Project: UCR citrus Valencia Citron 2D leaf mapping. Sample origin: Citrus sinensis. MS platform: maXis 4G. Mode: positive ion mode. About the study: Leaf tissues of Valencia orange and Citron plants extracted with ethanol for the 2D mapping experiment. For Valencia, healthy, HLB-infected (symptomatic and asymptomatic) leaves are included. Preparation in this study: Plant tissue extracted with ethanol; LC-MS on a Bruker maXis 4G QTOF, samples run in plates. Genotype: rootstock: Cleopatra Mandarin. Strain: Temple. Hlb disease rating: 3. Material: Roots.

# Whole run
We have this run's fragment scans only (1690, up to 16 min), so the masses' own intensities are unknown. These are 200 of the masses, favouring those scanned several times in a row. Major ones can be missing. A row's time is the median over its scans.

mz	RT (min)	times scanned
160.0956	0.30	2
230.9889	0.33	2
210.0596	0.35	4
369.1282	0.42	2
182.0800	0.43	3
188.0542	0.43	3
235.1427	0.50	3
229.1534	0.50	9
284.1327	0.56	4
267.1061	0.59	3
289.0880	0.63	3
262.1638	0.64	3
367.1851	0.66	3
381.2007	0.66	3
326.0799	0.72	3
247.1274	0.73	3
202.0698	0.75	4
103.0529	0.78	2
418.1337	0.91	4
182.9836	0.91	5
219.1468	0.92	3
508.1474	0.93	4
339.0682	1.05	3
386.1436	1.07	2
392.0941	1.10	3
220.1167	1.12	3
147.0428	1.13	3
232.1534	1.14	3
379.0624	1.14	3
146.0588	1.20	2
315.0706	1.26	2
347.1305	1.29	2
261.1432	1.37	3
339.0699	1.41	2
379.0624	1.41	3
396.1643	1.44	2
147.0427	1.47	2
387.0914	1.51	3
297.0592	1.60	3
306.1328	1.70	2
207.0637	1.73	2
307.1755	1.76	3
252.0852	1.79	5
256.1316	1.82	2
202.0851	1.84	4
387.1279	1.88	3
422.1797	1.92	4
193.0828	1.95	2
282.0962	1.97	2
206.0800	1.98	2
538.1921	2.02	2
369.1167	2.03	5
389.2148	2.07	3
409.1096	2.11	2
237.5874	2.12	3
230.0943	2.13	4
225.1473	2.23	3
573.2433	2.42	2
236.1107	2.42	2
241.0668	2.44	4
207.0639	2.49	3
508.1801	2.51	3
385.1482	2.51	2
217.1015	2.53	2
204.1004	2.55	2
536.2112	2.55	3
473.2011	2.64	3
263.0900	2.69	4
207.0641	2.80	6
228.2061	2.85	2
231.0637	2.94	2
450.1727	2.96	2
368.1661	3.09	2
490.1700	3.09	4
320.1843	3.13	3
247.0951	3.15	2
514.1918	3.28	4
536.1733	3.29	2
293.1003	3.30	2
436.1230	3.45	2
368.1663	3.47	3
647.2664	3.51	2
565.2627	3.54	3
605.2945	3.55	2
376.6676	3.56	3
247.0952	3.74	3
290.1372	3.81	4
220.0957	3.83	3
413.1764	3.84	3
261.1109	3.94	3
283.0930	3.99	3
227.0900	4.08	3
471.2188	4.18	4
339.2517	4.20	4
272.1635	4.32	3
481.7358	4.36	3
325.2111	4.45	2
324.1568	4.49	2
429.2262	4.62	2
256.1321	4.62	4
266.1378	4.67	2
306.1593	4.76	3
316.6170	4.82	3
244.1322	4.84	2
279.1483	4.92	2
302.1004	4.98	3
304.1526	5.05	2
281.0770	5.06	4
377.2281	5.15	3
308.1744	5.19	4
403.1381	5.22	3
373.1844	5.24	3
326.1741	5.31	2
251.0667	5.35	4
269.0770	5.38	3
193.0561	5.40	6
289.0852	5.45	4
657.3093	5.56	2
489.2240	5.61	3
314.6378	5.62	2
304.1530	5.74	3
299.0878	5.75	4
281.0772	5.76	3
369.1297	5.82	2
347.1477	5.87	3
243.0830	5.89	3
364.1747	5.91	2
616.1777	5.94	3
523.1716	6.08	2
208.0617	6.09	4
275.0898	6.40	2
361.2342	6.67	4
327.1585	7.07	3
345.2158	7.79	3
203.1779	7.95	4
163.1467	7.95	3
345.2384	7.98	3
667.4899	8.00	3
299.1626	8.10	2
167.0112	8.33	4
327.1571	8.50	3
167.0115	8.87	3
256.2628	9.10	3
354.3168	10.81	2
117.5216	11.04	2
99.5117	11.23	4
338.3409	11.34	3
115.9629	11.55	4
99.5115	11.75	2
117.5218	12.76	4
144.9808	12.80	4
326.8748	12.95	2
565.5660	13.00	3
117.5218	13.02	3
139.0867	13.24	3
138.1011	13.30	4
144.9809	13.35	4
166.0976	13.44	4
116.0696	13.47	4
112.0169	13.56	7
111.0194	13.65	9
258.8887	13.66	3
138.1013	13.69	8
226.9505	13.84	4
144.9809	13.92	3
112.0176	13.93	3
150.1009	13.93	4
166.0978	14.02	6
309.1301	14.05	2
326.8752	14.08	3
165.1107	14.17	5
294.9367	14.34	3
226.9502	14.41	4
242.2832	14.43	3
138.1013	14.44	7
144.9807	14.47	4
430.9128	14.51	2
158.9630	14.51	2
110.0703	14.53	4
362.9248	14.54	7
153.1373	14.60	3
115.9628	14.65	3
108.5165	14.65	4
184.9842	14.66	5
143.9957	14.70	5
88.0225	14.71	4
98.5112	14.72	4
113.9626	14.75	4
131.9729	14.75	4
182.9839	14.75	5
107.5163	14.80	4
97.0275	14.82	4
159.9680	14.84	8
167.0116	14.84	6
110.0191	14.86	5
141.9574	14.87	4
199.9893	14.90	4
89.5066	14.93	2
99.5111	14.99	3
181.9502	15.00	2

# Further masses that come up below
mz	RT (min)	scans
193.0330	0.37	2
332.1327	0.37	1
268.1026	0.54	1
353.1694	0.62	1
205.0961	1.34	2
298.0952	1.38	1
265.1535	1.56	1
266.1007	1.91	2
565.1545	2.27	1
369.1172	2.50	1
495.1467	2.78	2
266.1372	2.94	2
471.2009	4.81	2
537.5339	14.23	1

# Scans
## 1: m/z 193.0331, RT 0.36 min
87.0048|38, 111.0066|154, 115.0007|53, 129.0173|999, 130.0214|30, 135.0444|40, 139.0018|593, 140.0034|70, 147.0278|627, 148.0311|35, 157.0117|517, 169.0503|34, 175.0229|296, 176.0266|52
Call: Neutral formula C6H8O7 ([M+H]+); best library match Citric acid, SMILES O=C(O)CC(O)(CC(=O)O)C(=O)O.
Peaks:
175.0229: C6H7O6+ (H2O lost)
157.0117: C6H5O5+ (2 H2O lost)
147.0278: C5H7O5+ (CH2O2 lost)
129.0173: C5H5O4+ (CH2O2 + H2O lost)
111.0066: C5H3O3+

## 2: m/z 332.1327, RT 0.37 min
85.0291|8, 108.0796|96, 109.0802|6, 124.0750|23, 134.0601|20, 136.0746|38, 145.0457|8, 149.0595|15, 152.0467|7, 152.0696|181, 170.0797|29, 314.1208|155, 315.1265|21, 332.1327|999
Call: [M+H]+ of C14H21NO8; a weak lead is Pyridoxine + O-Hex, Cc1ncc(COC2OC(CO)C(O)C(O)C2O)c(CO)c1O or something close to it.
Ranked candidates for C14H21NO8 [M+H]+:
Pyridoxine + O-Hex, Cc1ncc(COC2OC(CO)C(O)C(O)C2O)c(CO)c1O 0.24
Cc1ncc(COCC2OC(O)C(O)C(O)C2O)c(CO)c1O 0.06
Cc1ncc(COC2(CO)OC(CO)C(O)C2O)c(CO)c1O 0.04
something else 0.66
Peaks:
332.1327: C14H22NO8+ precursor
314.1208: C14H20NO7+ (H2O lost)
170.0797: C8H12NO3+
152.0696: C8H10NO2+
149.0595: C9H9O2+
136.0746: C8H10NO+
134.0601: C8H8NO+
124.0750: C7H10NO+
108.0796: C7H10N+

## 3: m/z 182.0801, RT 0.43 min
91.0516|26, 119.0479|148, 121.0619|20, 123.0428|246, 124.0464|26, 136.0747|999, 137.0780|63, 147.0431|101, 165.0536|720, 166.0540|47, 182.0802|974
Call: [M+H]+ of Tyrosine (C9H11NO3); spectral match. NC(Cc1ccc(O)cc1)C(=O)O.
Peaks:
182.0802: C9H12NO3+ precursor
165.0536: C9H9O3+ (NH3 lost)
147.0431: C9H7O2+ (H2O + NH3 lost)
136.0747: C8H10NO+ (CH2O2 lost)
123.0428: C7H7O2+ (C2H5NO lost)
119.0479: C8H7O+ (CH5NO2 lost)

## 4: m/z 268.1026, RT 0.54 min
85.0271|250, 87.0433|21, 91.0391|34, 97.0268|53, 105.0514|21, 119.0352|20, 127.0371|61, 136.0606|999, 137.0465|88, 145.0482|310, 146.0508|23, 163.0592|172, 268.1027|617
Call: [M+H]+ of C10H13N5O4; best candidate, uncertain: Adenosine, Nc1ncnc2c1ncn2C1OC(CO)C(O)C1O.
Ranked candidates for C10H13N5O4 [M+H]+:
Adenosine, Nc1ncnc2c1ncn2C1OC(CO)C(O)C1O 0.51
something else 0.49
Peaks:
268.1027: C10H14N5O4+ precursor
145.0482: C6H9O4+
136.0606: C5H6N5+
85.0271: C4H5O2+

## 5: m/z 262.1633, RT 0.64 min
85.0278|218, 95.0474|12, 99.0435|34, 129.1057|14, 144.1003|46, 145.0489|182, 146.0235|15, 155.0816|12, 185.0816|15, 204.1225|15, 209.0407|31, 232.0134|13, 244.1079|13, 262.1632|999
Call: acylcarnitine; CAR 5:0;O; C12H23NO5; [M+H]+.
Peaks:
262.1632: C12H24NO5+ precursor
204.1225: C9H18NO4+ (C3H6O lost)
145.0489: C6H9O4+
144.1003: C7H14NO2+
99.0435: C5H7O2+
85.0278: C4H5O2+

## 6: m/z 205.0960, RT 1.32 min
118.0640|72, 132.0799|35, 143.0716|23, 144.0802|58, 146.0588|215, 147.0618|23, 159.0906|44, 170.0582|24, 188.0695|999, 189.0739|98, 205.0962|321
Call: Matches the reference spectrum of Tryptophan. Formula C11H12N2O2, ion [M+H]+, structure NC(Cc1c[nH]c2ccccc12)C(=O)O. The spectrum does not separate it from O=C(O)CNCc1c[nH]c2ccccc12.
Peaks:
205.0962: C11H13N2O2+ precursor
188.0695: C11H10NO2+ (NH3 lost)
170.0582: C11H8NO+ (H2O + NH3 lost)
159.0906: C10H11N2+ (CH2O2 lost)
146.0588: C9H8NO+ (C2H5NO lost)
144.0802: C10H10N+ (CH3NO2 lost)
132.0799: C9H10N+ (C2H3NO2 lost)
118.0640: C8H8N+ (C3H5NO2 lost)

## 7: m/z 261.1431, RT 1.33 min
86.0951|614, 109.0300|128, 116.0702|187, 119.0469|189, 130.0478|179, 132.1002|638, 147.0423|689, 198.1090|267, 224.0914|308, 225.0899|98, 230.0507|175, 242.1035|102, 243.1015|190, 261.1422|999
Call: [M+H]+ of C11H20N2O5; a weak lead is gamma-Glutamylleucine, CC(C)CC(NC(=O)CCC(N)C(=O)O)C(=O)O or something close to it. Likely class: Carboxylic acids and derivatives.
Ranked candidates for C11H20N2O5 [M+H]+:
gamma-Glutamylleucine, CC(C)CC(NC(=O)CCC(N)C(=O)O)C(=O)O 0.31
gamma-Glu-Ile, CCC(C)C(NC(=O)CCC(N)C(=O)O)C(=O)O 0.25
something else 0.44
Peaks:
261.1422: C11H21N2O5+ precursor
147.0423: C9H7O2+
132.1002: C6H14NO2+
116.0702: C5H10NO2+
86.0951: C5H12N+

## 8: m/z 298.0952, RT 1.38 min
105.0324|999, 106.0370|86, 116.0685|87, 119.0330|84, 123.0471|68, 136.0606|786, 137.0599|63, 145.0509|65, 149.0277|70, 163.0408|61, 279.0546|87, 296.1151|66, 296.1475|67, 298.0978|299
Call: [M+H]+ of C11H15N5O3S, probably 5'-methylthioadenosine, CSCC1OC(n2cnc3c(N)ncnc32)C(O)C1O. This scan alone may not settle the call.
Ranked candidates for C11H15N5O3S [M+H]+:
5'-methylthioadenosine, CSCC1OC(n2cnc3c(N)ncnc32)C(O)C1O 0.74
something else 0.26
Peaks:
298.0978: C11H16N5O3S+ precursor
163.0408: C6H11O3S+ (piece *C1OC(CSC)C(O)C1O)
136.0606: C5H6N5+ protonated adenine
123.0471: C4H11O2S+
105.0324: C7H5O+

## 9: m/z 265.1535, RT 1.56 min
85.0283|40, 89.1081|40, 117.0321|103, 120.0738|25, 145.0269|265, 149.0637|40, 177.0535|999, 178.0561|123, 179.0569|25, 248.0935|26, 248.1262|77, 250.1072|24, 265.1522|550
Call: [M+H]+ of Feruloylputrescine (C14H20N2O3); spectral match. COc1cc(C=CC(=O)NCCCCN)ccc1O.
Peaks:
265.1522: C14H21N2O3+ precursor
248.1262: C14H18NO3+ (NH3 lost)
177.0535: C10H9O3+ feruloyl acylium
145.0269: C9H5O2+
117.0321: C8H5O+

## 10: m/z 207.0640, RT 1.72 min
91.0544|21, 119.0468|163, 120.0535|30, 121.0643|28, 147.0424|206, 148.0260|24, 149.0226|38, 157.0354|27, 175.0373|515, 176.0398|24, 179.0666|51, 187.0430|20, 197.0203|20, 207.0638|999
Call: [M+H-H2O]+ of C11H12O5; best candidate, uncertain: Sinapic acid, COc1cc(C=CC(=O)O)cc(OC)c1O. This scan alone may not settle the call.
Ranked candidates for C11H12O5 [M+H-H2O]+:
Sinapic acid, COc1cc(C=CC(=O)O)cc(OC)c1O 0.55
something else 0.45
Peaks:
207.0638: C11H11O4+ precursor
175.0373: C10H7O3+ (CH4O lost)
149.0226: C8H5O3+ (C3H6O lost)
147.0424: C9H7O2+ (C2H4O2 lost)
121.0643: C8H9O+ (C3H2O3 lost)
91.0544: C7H7+

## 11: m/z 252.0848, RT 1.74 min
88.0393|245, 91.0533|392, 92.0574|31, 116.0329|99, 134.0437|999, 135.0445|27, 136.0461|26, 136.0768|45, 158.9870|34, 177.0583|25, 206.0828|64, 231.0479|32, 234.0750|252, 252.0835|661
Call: [M+H]+ of C12H13NO5. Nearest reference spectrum Phenylacetylaspartic acid, O=C(O)CC(NC(=O)Cc1ccccc1)C(=O)O; the fit is partial, so an isomer is as likely.
Peaks:
252.0835: C12H14NO5+ precursor
234.0750: C12H12NO4+ (H2O lost)
134.0437: C4H8NO4+
116.0329: C4H6NO3+
91.0533: C7H7+
88.0393: C3H6NO2+

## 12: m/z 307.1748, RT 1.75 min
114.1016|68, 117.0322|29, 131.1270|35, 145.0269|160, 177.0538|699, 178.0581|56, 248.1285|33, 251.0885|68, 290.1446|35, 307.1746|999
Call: [M+H]+ of C15H22N4O3, probably Feruloyl agmatine, COc1cc(C=CC(=O)NCCCCNC(=N)N)ccc1O.
Ranked candidates for C15H22N4O3 [M+H]+:
Feruloyl agmatine, COc1cc(C=CC(=O)NCCCCNC(=N)N)ccc1O 0.76
something else 0.24
Peaks:
307.1746: C15H23N4O3+ precursor
177.0538: C10H9O3+ feruloyl acylium
145.0269: C9H5O2+
117.0322: C8H5O+
114.1016: C5H12N3+ (piece *CCCCNC(=N)N)

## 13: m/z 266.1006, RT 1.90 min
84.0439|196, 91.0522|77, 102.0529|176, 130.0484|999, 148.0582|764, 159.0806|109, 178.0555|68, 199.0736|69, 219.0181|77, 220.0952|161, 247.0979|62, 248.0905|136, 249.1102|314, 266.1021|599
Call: [M+H]+ of C13H15NO5; a weak lead is N-Phenylacetylglutamic acid, O=C(O)CCC(NC(=O)Cc1ccccc1)C(=O)O or something close to it.
Ranked candidates for C13H15NO5 [M+H]+:
N-Phenylacetylglutamic acid, O=C(O)CCC(NC(=O)Cc1ccccc1)C(=O)O 0.41
something else 0.59
Peaks:
266.1021: C13H16NO5+ precursor
248.0905: C13H14NO4+ (H2O lost)
220.0952: C12H14NO3+ (CH2O2 lost)
130.0484: C5H8NO3+
84.0439: C4H6NO+

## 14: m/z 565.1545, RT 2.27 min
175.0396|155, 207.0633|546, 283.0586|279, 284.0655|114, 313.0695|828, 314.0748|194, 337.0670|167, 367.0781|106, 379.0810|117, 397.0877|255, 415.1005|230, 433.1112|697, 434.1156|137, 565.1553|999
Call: Level 3: C26H28O14 | [M+H]+ | O=c1c(-c2ccc(O)cc2)coc2c(C3OC(CO)C(O)C(OC4OCC(O)C(O)C4O)C3O)c(O)cc(O)c12 or isomer Alternative with the same formula: Isovitexin 2''-O-arabinoside (O=c1cc(-c2ccc(O)cc2)oc2cc(O)c(C3OC(CO)C(O)C(O)C3OC3OCC(O)C(O)C3O)c(O)c12).
Peaks:
565.1553: C26H29O14+ precursor
433.1112: C21H21O10+
415.1005: C21H19O9+
397.0877: C21H17O8+
367.0781: C20H15O7+
337.0670: C19H13O6+
313.0695: C17H13O6+
284.0655: C16H12O5+•
283.0586: C16H11O5+

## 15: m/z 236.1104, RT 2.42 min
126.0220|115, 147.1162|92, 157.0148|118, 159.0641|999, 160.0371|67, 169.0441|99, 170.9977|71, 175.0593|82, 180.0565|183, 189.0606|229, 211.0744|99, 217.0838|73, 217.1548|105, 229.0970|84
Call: [M+NH4]+ of C9H14O6, probably triacetin, CC(=O)OCC(COC(C)=O)OC(C)=O. This scan alone may not settle the call.
Ranked candidates for C9H14O6 [M+NH4]+:
triacetin, CC(=O)OCC(COC(C)=O)OC(C)=O 0.75
something else 0.25
Peaks:
175.0593: C7H11O5+ (C2H7NO lost)
159.0641: C7H11O4+ (C2H7NO2 lost)

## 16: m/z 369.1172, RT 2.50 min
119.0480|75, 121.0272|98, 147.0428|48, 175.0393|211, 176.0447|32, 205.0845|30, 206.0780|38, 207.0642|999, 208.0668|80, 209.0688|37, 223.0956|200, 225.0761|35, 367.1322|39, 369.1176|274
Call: [M+H-H2O]+ of C17H22O10; a weak lead is COc1cc(C=CC(=O)OC2C(CO)OC(O)C(O)C2O)cc(OC)c1O or something close to it.
Peaks:
369.1176: C17H21O9+ precursor
223.0956: C12H15O4+
207.0642: C11H11O4+
147.0428: C9H7O2+
121.0272: C7H5O2+
119.0480: C8H7O+

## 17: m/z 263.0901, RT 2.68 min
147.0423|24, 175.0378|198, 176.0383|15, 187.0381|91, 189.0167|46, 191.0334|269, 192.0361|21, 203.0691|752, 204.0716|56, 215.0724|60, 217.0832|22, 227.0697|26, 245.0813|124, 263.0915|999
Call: [M+H]+, C14H14O5, CC1(C)Oc2ccc3ccc(=O)oc3c2C(O)C1O, Khellactone [level 2].
Peaks:
263.0915: C14H15O5+ precursor
227.0697: C14H11O3+ (2 H2O lost)
217.0832: C13H13O3+ (CH2O2 lost)
203.0691: C12H11O3+ (C2H4O2 lost)
191.0334: C10H7O4+ (C4H8O lost)
187.0381: C11H7O3+ (C3H8O2 lost)
175.0378: C10H7O3+ (C4H8O2 lost)
147.0423: C9H7O2+

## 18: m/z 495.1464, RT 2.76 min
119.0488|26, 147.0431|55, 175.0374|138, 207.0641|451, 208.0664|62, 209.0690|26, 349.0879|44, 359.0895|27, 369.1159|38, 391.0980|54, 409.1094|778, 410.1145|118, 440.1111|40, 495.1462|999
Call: Likely COc1cc(C=CC(=O)OCC2OC(OC(C)(C)C(=O)O)C(O)C(O)C2O)cc(OC)c1O or a close isomer (C21H28O12, [M+Na]+). Likely class: Cinnamic acids and derivatives.
Peaks:
495.1462: C21H28NaO12+ precursor
369.1159: C17H21O9+
349.0879: C15H18NaO8+
207.0641: C11H11O4+
175.0374: C10H7O3+
147.0431: C9H7O2+

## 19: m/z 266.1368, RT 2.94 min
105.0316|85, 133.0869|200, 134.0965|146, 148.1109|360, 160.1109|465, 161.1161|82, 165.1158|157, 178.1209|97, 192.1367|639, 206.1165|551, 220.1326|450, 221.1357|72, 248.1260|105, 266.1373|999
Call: [M+H]+ of C14H19NO4; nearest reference COCC(=O)N(c1c(C)cccc1C)C(C)C(=O)O, or a close isomer.
Peaks:
266.1373: C14H20NO4+ precursor
248.1260: C14H18NO3+ (H2O lost)
220.1326: C13H18NO2+ (CH2O2 lost)
206.1165: C12H16NO2+ (C2H4O2 lost)
192.1367: C12H18NO+ (C2H2O3 lost)
178.1209: C11H16NO+ (C3H4O3 lost)
160.1109: C11H14N+
148.1109: C10H14N+
134.0965: C9H12N+

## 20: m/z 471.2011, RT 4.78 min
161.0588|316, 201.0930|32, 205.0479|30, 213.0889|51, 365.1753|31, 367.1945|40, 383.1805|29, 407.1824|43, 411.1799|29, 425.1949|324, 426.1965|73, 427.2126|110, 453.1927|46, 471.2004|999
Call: [M+H]+ of C26H30O8: Limonin, CC1(C)OC2CC(=O)OCC23C1CC(=O)C1(C)C3CCC2(C)C(c3ccoc3)OC(=O)C3OC321, or an isomer much like it.
Ranked candidates for C26H30O8 [M+H]+:
Limonin, CC1(C)OC2CC(=O)OCC23C1CC(=O)C1(C)C3CCC2(C)C(c3ccoc3)OC(=O)C3OC321 0.47
something else 0.53
Peaks:
471.2004: C26H31O8+ precursor
425.1949: C25H29O6+ (CH2O2 lost)
407.1824: C25H27O5+ (CH2O2 + H2O lost)
383.1805: C23H27O5+ (C3H4O3 lost)
213.0889: C14H13O2+
205.0479: C11H9O4+
161.0588: C10H9O2+

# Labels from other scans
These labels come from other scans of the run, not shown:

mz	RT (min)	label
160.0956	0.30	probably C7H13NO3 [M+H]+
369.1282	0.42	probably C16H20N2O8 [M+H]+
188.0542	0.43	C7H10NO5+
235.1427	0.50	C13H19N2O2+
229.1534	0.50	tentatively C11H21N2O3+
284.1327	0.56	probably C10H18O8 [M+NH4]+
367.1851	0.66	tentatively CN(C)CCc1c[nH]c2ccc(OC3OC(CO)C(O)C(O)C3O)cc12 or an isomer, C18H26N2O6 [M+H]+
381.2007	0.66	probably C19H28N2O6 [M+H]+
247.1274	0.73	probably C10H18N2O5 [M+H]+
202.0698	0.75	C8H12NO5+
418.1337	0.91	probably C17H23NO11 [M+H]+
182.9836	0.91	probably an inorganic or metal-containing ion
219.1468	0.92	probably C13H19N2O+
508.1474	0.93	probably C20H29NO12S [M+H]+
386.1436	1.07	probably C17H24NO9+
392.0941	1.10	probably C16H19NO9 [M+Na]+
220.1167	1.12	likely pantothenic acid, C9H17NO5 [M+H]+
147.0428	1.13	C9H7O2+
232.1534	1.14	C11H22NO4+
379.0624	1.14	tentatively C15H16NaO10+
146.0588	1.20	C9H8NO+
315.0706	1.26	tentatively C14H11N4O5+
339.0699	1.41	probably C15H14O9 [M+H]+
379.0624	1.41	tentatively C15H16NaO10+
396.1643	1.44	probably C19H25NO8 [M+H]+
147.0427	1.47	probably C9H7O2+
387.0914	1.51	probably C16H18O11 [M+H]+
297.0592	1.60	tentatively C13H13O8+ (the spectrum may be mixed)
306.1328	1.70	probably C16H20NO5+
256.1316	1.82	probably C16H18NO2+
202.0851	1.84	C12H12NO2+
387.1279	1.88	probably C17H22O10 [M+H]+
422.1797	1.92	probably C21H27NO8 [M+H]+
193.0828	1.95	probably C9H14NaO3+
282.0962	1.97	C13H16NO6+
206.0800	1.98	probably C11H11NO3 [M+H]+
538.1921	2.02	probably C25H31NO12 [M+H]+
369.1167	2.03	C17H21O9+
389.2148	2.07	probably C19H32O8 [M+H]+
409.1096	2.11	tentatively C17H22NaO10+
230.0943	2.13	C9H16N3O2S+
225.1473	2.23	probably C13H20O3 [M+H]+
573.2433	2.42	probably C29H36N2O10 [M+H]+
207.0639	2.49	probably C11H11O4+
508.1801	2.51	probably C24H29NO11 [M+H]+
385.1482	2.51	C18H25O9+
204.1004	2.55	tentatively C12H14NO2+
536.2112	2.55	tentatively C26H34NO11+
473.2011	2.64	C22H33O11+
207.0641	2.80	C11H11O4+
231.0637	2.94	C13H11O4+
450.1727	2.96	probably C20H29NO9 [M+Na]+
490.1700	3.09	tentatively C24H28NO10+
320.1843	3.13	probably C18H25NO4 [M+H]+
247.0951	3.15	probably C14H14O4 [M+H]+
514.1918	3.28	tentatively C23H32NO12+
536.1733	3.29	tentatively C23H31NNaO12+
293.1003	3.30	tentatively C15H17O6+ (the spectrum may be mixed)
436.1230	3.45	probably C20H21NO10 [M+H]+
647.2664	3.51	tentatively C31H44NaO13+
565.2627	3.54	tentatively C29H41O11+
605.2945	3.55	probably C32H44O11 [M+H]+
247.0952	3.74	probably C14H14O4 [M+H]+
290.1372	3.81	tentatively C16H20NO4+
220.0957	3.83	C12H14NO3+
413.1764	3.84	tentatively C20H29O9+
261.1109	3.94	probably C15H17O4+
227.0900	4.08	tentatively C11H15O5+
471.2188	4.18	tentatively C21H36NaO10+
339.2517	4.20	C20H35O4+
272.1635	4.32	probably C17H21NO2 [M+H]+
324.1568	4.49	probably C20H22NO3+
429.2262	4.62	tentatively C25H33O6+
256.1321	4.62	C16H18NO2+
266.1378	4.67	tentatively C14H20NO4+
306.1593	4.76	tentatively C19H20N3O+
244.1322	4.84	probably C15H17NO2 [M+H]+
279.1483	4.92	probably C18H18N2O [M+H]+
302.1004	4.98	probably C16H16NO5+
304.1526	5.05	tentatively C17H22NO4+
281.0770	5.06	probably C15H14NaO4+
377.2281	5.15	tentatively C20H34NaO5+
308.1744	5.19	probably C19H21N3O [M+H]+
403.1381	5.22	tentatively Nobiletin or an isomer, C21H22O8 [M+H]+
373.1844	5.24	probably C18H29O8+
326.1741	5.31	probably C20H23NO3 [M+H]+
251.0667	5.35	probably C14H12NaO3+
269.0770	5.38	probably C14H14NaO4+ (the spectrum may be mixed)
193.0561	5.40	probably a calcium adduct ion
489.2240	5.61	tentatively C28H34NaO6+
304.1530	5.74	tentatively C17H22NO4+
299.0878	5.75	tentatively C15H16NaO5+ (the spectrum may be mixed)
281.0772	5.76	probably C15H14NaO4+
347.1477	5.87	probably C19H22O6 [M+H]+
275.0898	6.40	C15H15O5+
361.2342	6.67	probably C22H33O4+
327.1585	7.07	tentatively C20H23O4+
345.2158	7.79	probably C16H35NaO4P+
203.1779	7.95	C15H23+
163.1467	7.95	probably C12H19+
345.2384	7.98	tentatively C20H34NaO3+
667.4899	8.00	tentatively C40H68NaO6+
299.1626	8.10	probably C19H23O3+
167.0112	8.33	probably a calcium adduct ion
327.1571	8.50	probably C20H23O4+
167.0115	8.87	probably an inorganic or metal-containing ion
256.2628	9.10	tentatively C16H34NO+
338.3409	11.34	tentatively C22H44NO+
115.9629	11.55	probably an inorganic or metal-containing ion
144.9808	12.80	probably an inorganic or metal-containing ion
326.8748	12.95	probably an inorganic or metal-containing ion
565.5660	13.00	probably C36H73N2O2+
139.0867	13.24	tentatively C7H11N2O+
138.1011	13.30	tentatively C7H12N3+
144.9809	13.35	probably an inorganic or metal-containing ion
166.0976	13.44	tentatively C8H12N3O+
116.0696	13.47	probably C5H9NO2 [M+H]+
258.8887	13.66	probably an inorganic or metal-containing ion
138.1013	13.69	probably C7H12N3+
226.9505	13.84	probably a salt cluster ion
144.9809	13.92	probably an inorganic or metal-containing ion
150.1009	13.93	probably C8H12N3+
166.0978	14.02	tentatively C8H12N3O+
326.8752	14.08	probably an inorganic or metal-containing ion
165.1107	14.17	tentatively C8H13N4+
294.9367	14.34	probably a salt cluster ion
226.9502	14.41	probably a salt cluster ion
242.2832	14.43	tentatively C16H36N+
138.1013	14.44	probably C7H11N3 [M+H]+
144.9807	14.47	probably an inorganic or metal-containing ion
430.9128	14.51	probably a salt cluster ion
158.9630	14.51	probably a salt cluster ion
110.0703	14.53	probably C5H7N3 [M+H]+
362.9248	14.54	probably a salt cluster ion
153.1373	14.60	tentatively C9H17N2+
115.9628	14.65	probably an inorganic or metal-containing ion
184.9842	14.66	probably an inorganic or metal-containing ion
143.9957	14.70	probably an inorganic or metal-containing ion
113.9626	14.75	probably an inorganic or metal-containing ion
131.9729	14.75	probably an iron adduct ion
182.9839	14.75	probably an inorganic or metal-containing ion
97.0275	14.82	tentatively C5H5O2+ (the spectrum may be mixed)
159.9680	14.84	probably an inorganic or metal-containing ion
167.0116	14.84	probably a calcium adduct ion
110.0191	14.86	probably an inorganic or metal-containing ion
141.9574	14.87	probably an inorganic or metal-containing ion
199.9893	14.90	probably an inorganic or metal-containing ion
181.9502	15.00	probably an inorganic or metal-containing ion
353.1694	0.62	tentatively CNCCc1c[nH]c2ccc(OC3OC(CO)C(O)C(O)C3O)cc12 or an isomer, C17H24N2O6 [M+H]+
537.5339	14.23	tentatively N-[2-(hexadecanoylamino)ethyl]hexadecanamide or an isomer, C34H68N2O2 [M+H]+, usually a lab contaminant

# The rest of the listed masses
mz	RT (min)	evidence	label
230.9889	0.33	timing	probably [M+K]+ of the molecule that gives 193.0330 (putatively Citric acid)
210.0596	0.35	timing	probably [M+NH4]+ of the molecule that gives 193.0330 (putatively Citric acid)
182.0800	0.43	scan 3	putatively Tyrosine, C9H11NO3 [M+H]+
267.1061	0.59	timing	probably [M+H]+ of the molecule that gives 284.1327 (C10H18O8)
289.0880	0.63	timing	probably [M+Na]+ of the molecule that gives 284.1327 (C10H18O8)
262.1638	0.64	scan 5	CAR 5:0;O, C12H23NO5 [M+H]+
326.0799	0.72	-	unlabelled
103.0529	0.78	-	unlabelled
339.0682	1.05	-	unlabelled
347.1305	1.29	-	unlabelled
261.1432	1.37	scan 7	tentatively gamma-Glutamylleucine or an isomer, C11H20N2O5 [M+H]+
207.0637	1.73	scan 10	tentatively Sinapic acid, C11H12O5 [M+H-H2O]+
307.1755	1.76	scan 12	likely Feruloyl agmatine, C15H22N4O3 [M+H]+
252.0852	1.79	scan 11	tentatively Phenylacetylaspartic acid or an isomer, C12H13NO5 [M+H]+
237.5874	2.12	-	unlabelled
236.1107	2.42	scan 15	likely triacetin, C9H14O6 [M+NH4]+
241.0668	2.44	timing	probably [M+Na]+ of the molecule that gives 236.1107 (likely triacetin)
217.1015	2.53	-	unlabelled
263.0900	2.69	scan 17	putatively Khellactone, C14H14O5 [M+H]+
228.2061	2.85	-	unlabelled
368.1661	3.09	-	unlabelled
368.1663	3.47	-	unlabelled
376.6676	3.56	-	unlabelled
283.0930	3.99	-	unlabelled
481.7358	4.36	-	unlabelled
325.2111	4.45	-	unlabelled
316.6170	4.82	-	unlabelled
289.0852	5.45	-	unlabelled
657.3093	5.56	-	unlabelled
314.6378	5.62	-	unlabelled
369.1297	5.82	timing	probably [M+Na]+ of the molecule that gives 347.1477 (C19H22O6)
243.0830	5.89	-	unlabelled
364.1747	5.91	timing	probably [M+NH4]+ of the molecule that gives 347.1477 (C19H22O6)
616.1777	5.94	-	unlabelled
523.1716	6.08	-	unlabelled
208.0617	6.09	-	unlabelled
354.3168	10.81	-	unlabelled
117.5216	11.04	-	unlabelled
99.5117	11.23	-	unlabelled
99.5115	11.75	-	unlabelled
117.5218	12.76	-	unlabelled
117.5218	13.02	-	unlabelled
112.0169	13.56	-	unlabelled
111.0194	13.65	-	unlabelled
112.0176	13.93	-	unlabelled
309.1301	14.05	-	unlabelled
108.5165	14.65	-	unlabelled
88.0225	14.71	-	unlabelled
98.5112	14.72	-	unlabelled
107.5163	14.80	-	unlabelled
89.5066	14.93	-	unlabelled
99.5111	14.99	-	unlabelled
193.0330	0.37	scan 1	putatively Citric acid, C6H8O7 [M+H]+
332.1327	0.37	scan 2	tentatively Pyridoxine + O-Hex or an isomer, C14H21NO8 [M+H]+
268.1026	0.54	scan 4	tentatively Adenosine, C10H13N5O4 [M+H]+
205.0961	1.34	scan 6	putatively Tryptophan or an isomer, C11H12N2O2 [M+H]+
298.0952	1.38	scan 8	likely 5'-methylthioadenosine, C11H15N5O3S [M+H]+
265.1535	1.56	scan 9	putatively Feruloylputrescine, C14H20N2O3 [M+H]+
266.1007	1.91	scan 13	tentatively N-Phenylacetylglutamic acid or an isomer, C13H15NO5 [M+H]+
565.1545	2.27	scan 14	tentatively O=c1c(-c2ccc(O)cc2)coc2c(C3OC(CO)C(O)C(OC4OCC(O)C(O)C4O)C3O)c(O)cc(O)c12 or an isomer, C26H28O14 [M+H]+
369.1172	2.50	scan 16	tentatively COc1cc(C=CC(=O)OC2C(CO)OC(O)C(O)C2O)cc(OC)c1O or an isomer, C17H22O10 [M+H-H2O]+
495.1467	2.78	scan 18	likely COc1cc(C=CC(=O)OCC2OC(OC(C)(C)C(=O)O)C(O)C(O)C2O)cc(OC)c1O or an isomer, C21H28O12 [M+Na]+
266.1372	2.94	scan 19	tentatively COCC(=O)N(c1c(C)cccc1C)C(C)C(=O)O or an isomer, C14H19NO4 [M+H]+
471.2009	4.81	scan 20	Limonin or an isomer, C26H30O8 [M+H]+

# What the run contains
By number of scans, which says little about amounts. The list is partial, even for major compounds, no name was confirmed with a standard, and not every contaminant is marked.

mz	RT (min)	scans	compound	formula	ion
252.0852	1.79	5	tentatively Phenylacetylaspartic acid or an isomer	C12H13NO5	[M+H]+
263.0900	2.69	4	putatively Khellactone	C14H14O5	[M+H]+
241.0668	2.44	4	likely triacetin	C9H14O6	probably [M+Na]+
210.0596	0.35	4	putatively Citric acid	C6H8O7	probably [M+NH4]+
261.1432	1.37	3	tentatively gamma-Glutamylleucine or an isomer	C11H20N2O5	[M+H]+
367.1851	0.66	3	tentatively CN(C)CCc1c[nH]c2ccc(OC3OC(CO)C(O)C(O)C3O)cc12 or an isomer	C18H26N2O6	[M+H]+
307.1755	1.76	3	likely Feruloyl agmatine	C15H22N4O3	[M+H]+
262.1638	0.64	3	CAR 5:0;O	C12H23NO5	[M+H]+
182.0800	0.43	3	putatively Tyrosine	C9H11NO3	[M+H]+
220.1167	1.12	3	likely pantothenic acid	C9H17NO5	[M+H]+
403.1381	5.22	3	tentatively Nobiletin or an isomer	C21H22O8	[M+H]+
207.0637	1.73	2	tentatively Sinapic acid	C11H12O5	[M+H-H2O]+
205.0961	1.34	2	putatively Tryptophan or an isomer	C11H12N2O2	[M+H]+
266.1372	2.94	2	tentatively COCC(=O)N(c1c(C)cccc1C)C(C)C(=O)O or an isomer	C14H19NO4	[M+H]+
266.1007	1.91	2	tentatively N-Phenylacetylglutamic acid or an isomer	C13H15NO5	[M+H]+
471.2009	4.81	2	Limonin or an isomer	C26H30O8	[M+H]+
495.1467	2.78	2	likely COc1cc(C=CC(=O)OCC2OC(OC(C)(C)C(=O)O)C(O)C(O)C2O)cc(OC)c1O or an isomer	C21H28O12	[M+Na]+
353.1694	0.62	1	tentatively CNCCc1c[nH]c2ccc(OC3OC(CO)C(O)C(O)C3O)cc12 or an isomer	C17H24N2O6	[M+H]+
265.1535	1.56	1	putatively Feruloylputrescine	C14H20N2O3	[M+H]+
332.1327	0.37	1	tentatively Pyridoxine + O-Hex or an isomer	C14H21NO8	[M+H]+
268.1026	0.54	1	tentatively Adenosine	C10H13N5O4	[M+H]+
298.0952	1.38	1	likely 5'-methylthioadenosine	C11H15N5O3S	[M+H]+
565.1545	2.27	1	tentatively O=c1c(-c2ccc(O)cc2)coc2c(C3OC(CO)C(O)C(OC4OCC(O)C(O)C4O)C3O)c(O)cc(O)c12 or an isomer	C26H28O14	[M+H]+
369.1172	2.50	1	tentatively COc1cc(C=CC(=O)OC2C(CO)OC(O)C(O)C2O)cc(OC)c1O or an isomer	C17H22O10	[M+H-H2O]+
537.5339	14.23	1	tentatively N-[2-(hexadecanoylamino)ethyl]hexadecanamide or an isomer, usually a lab contaminant	C34H68N2O2	[M+H]+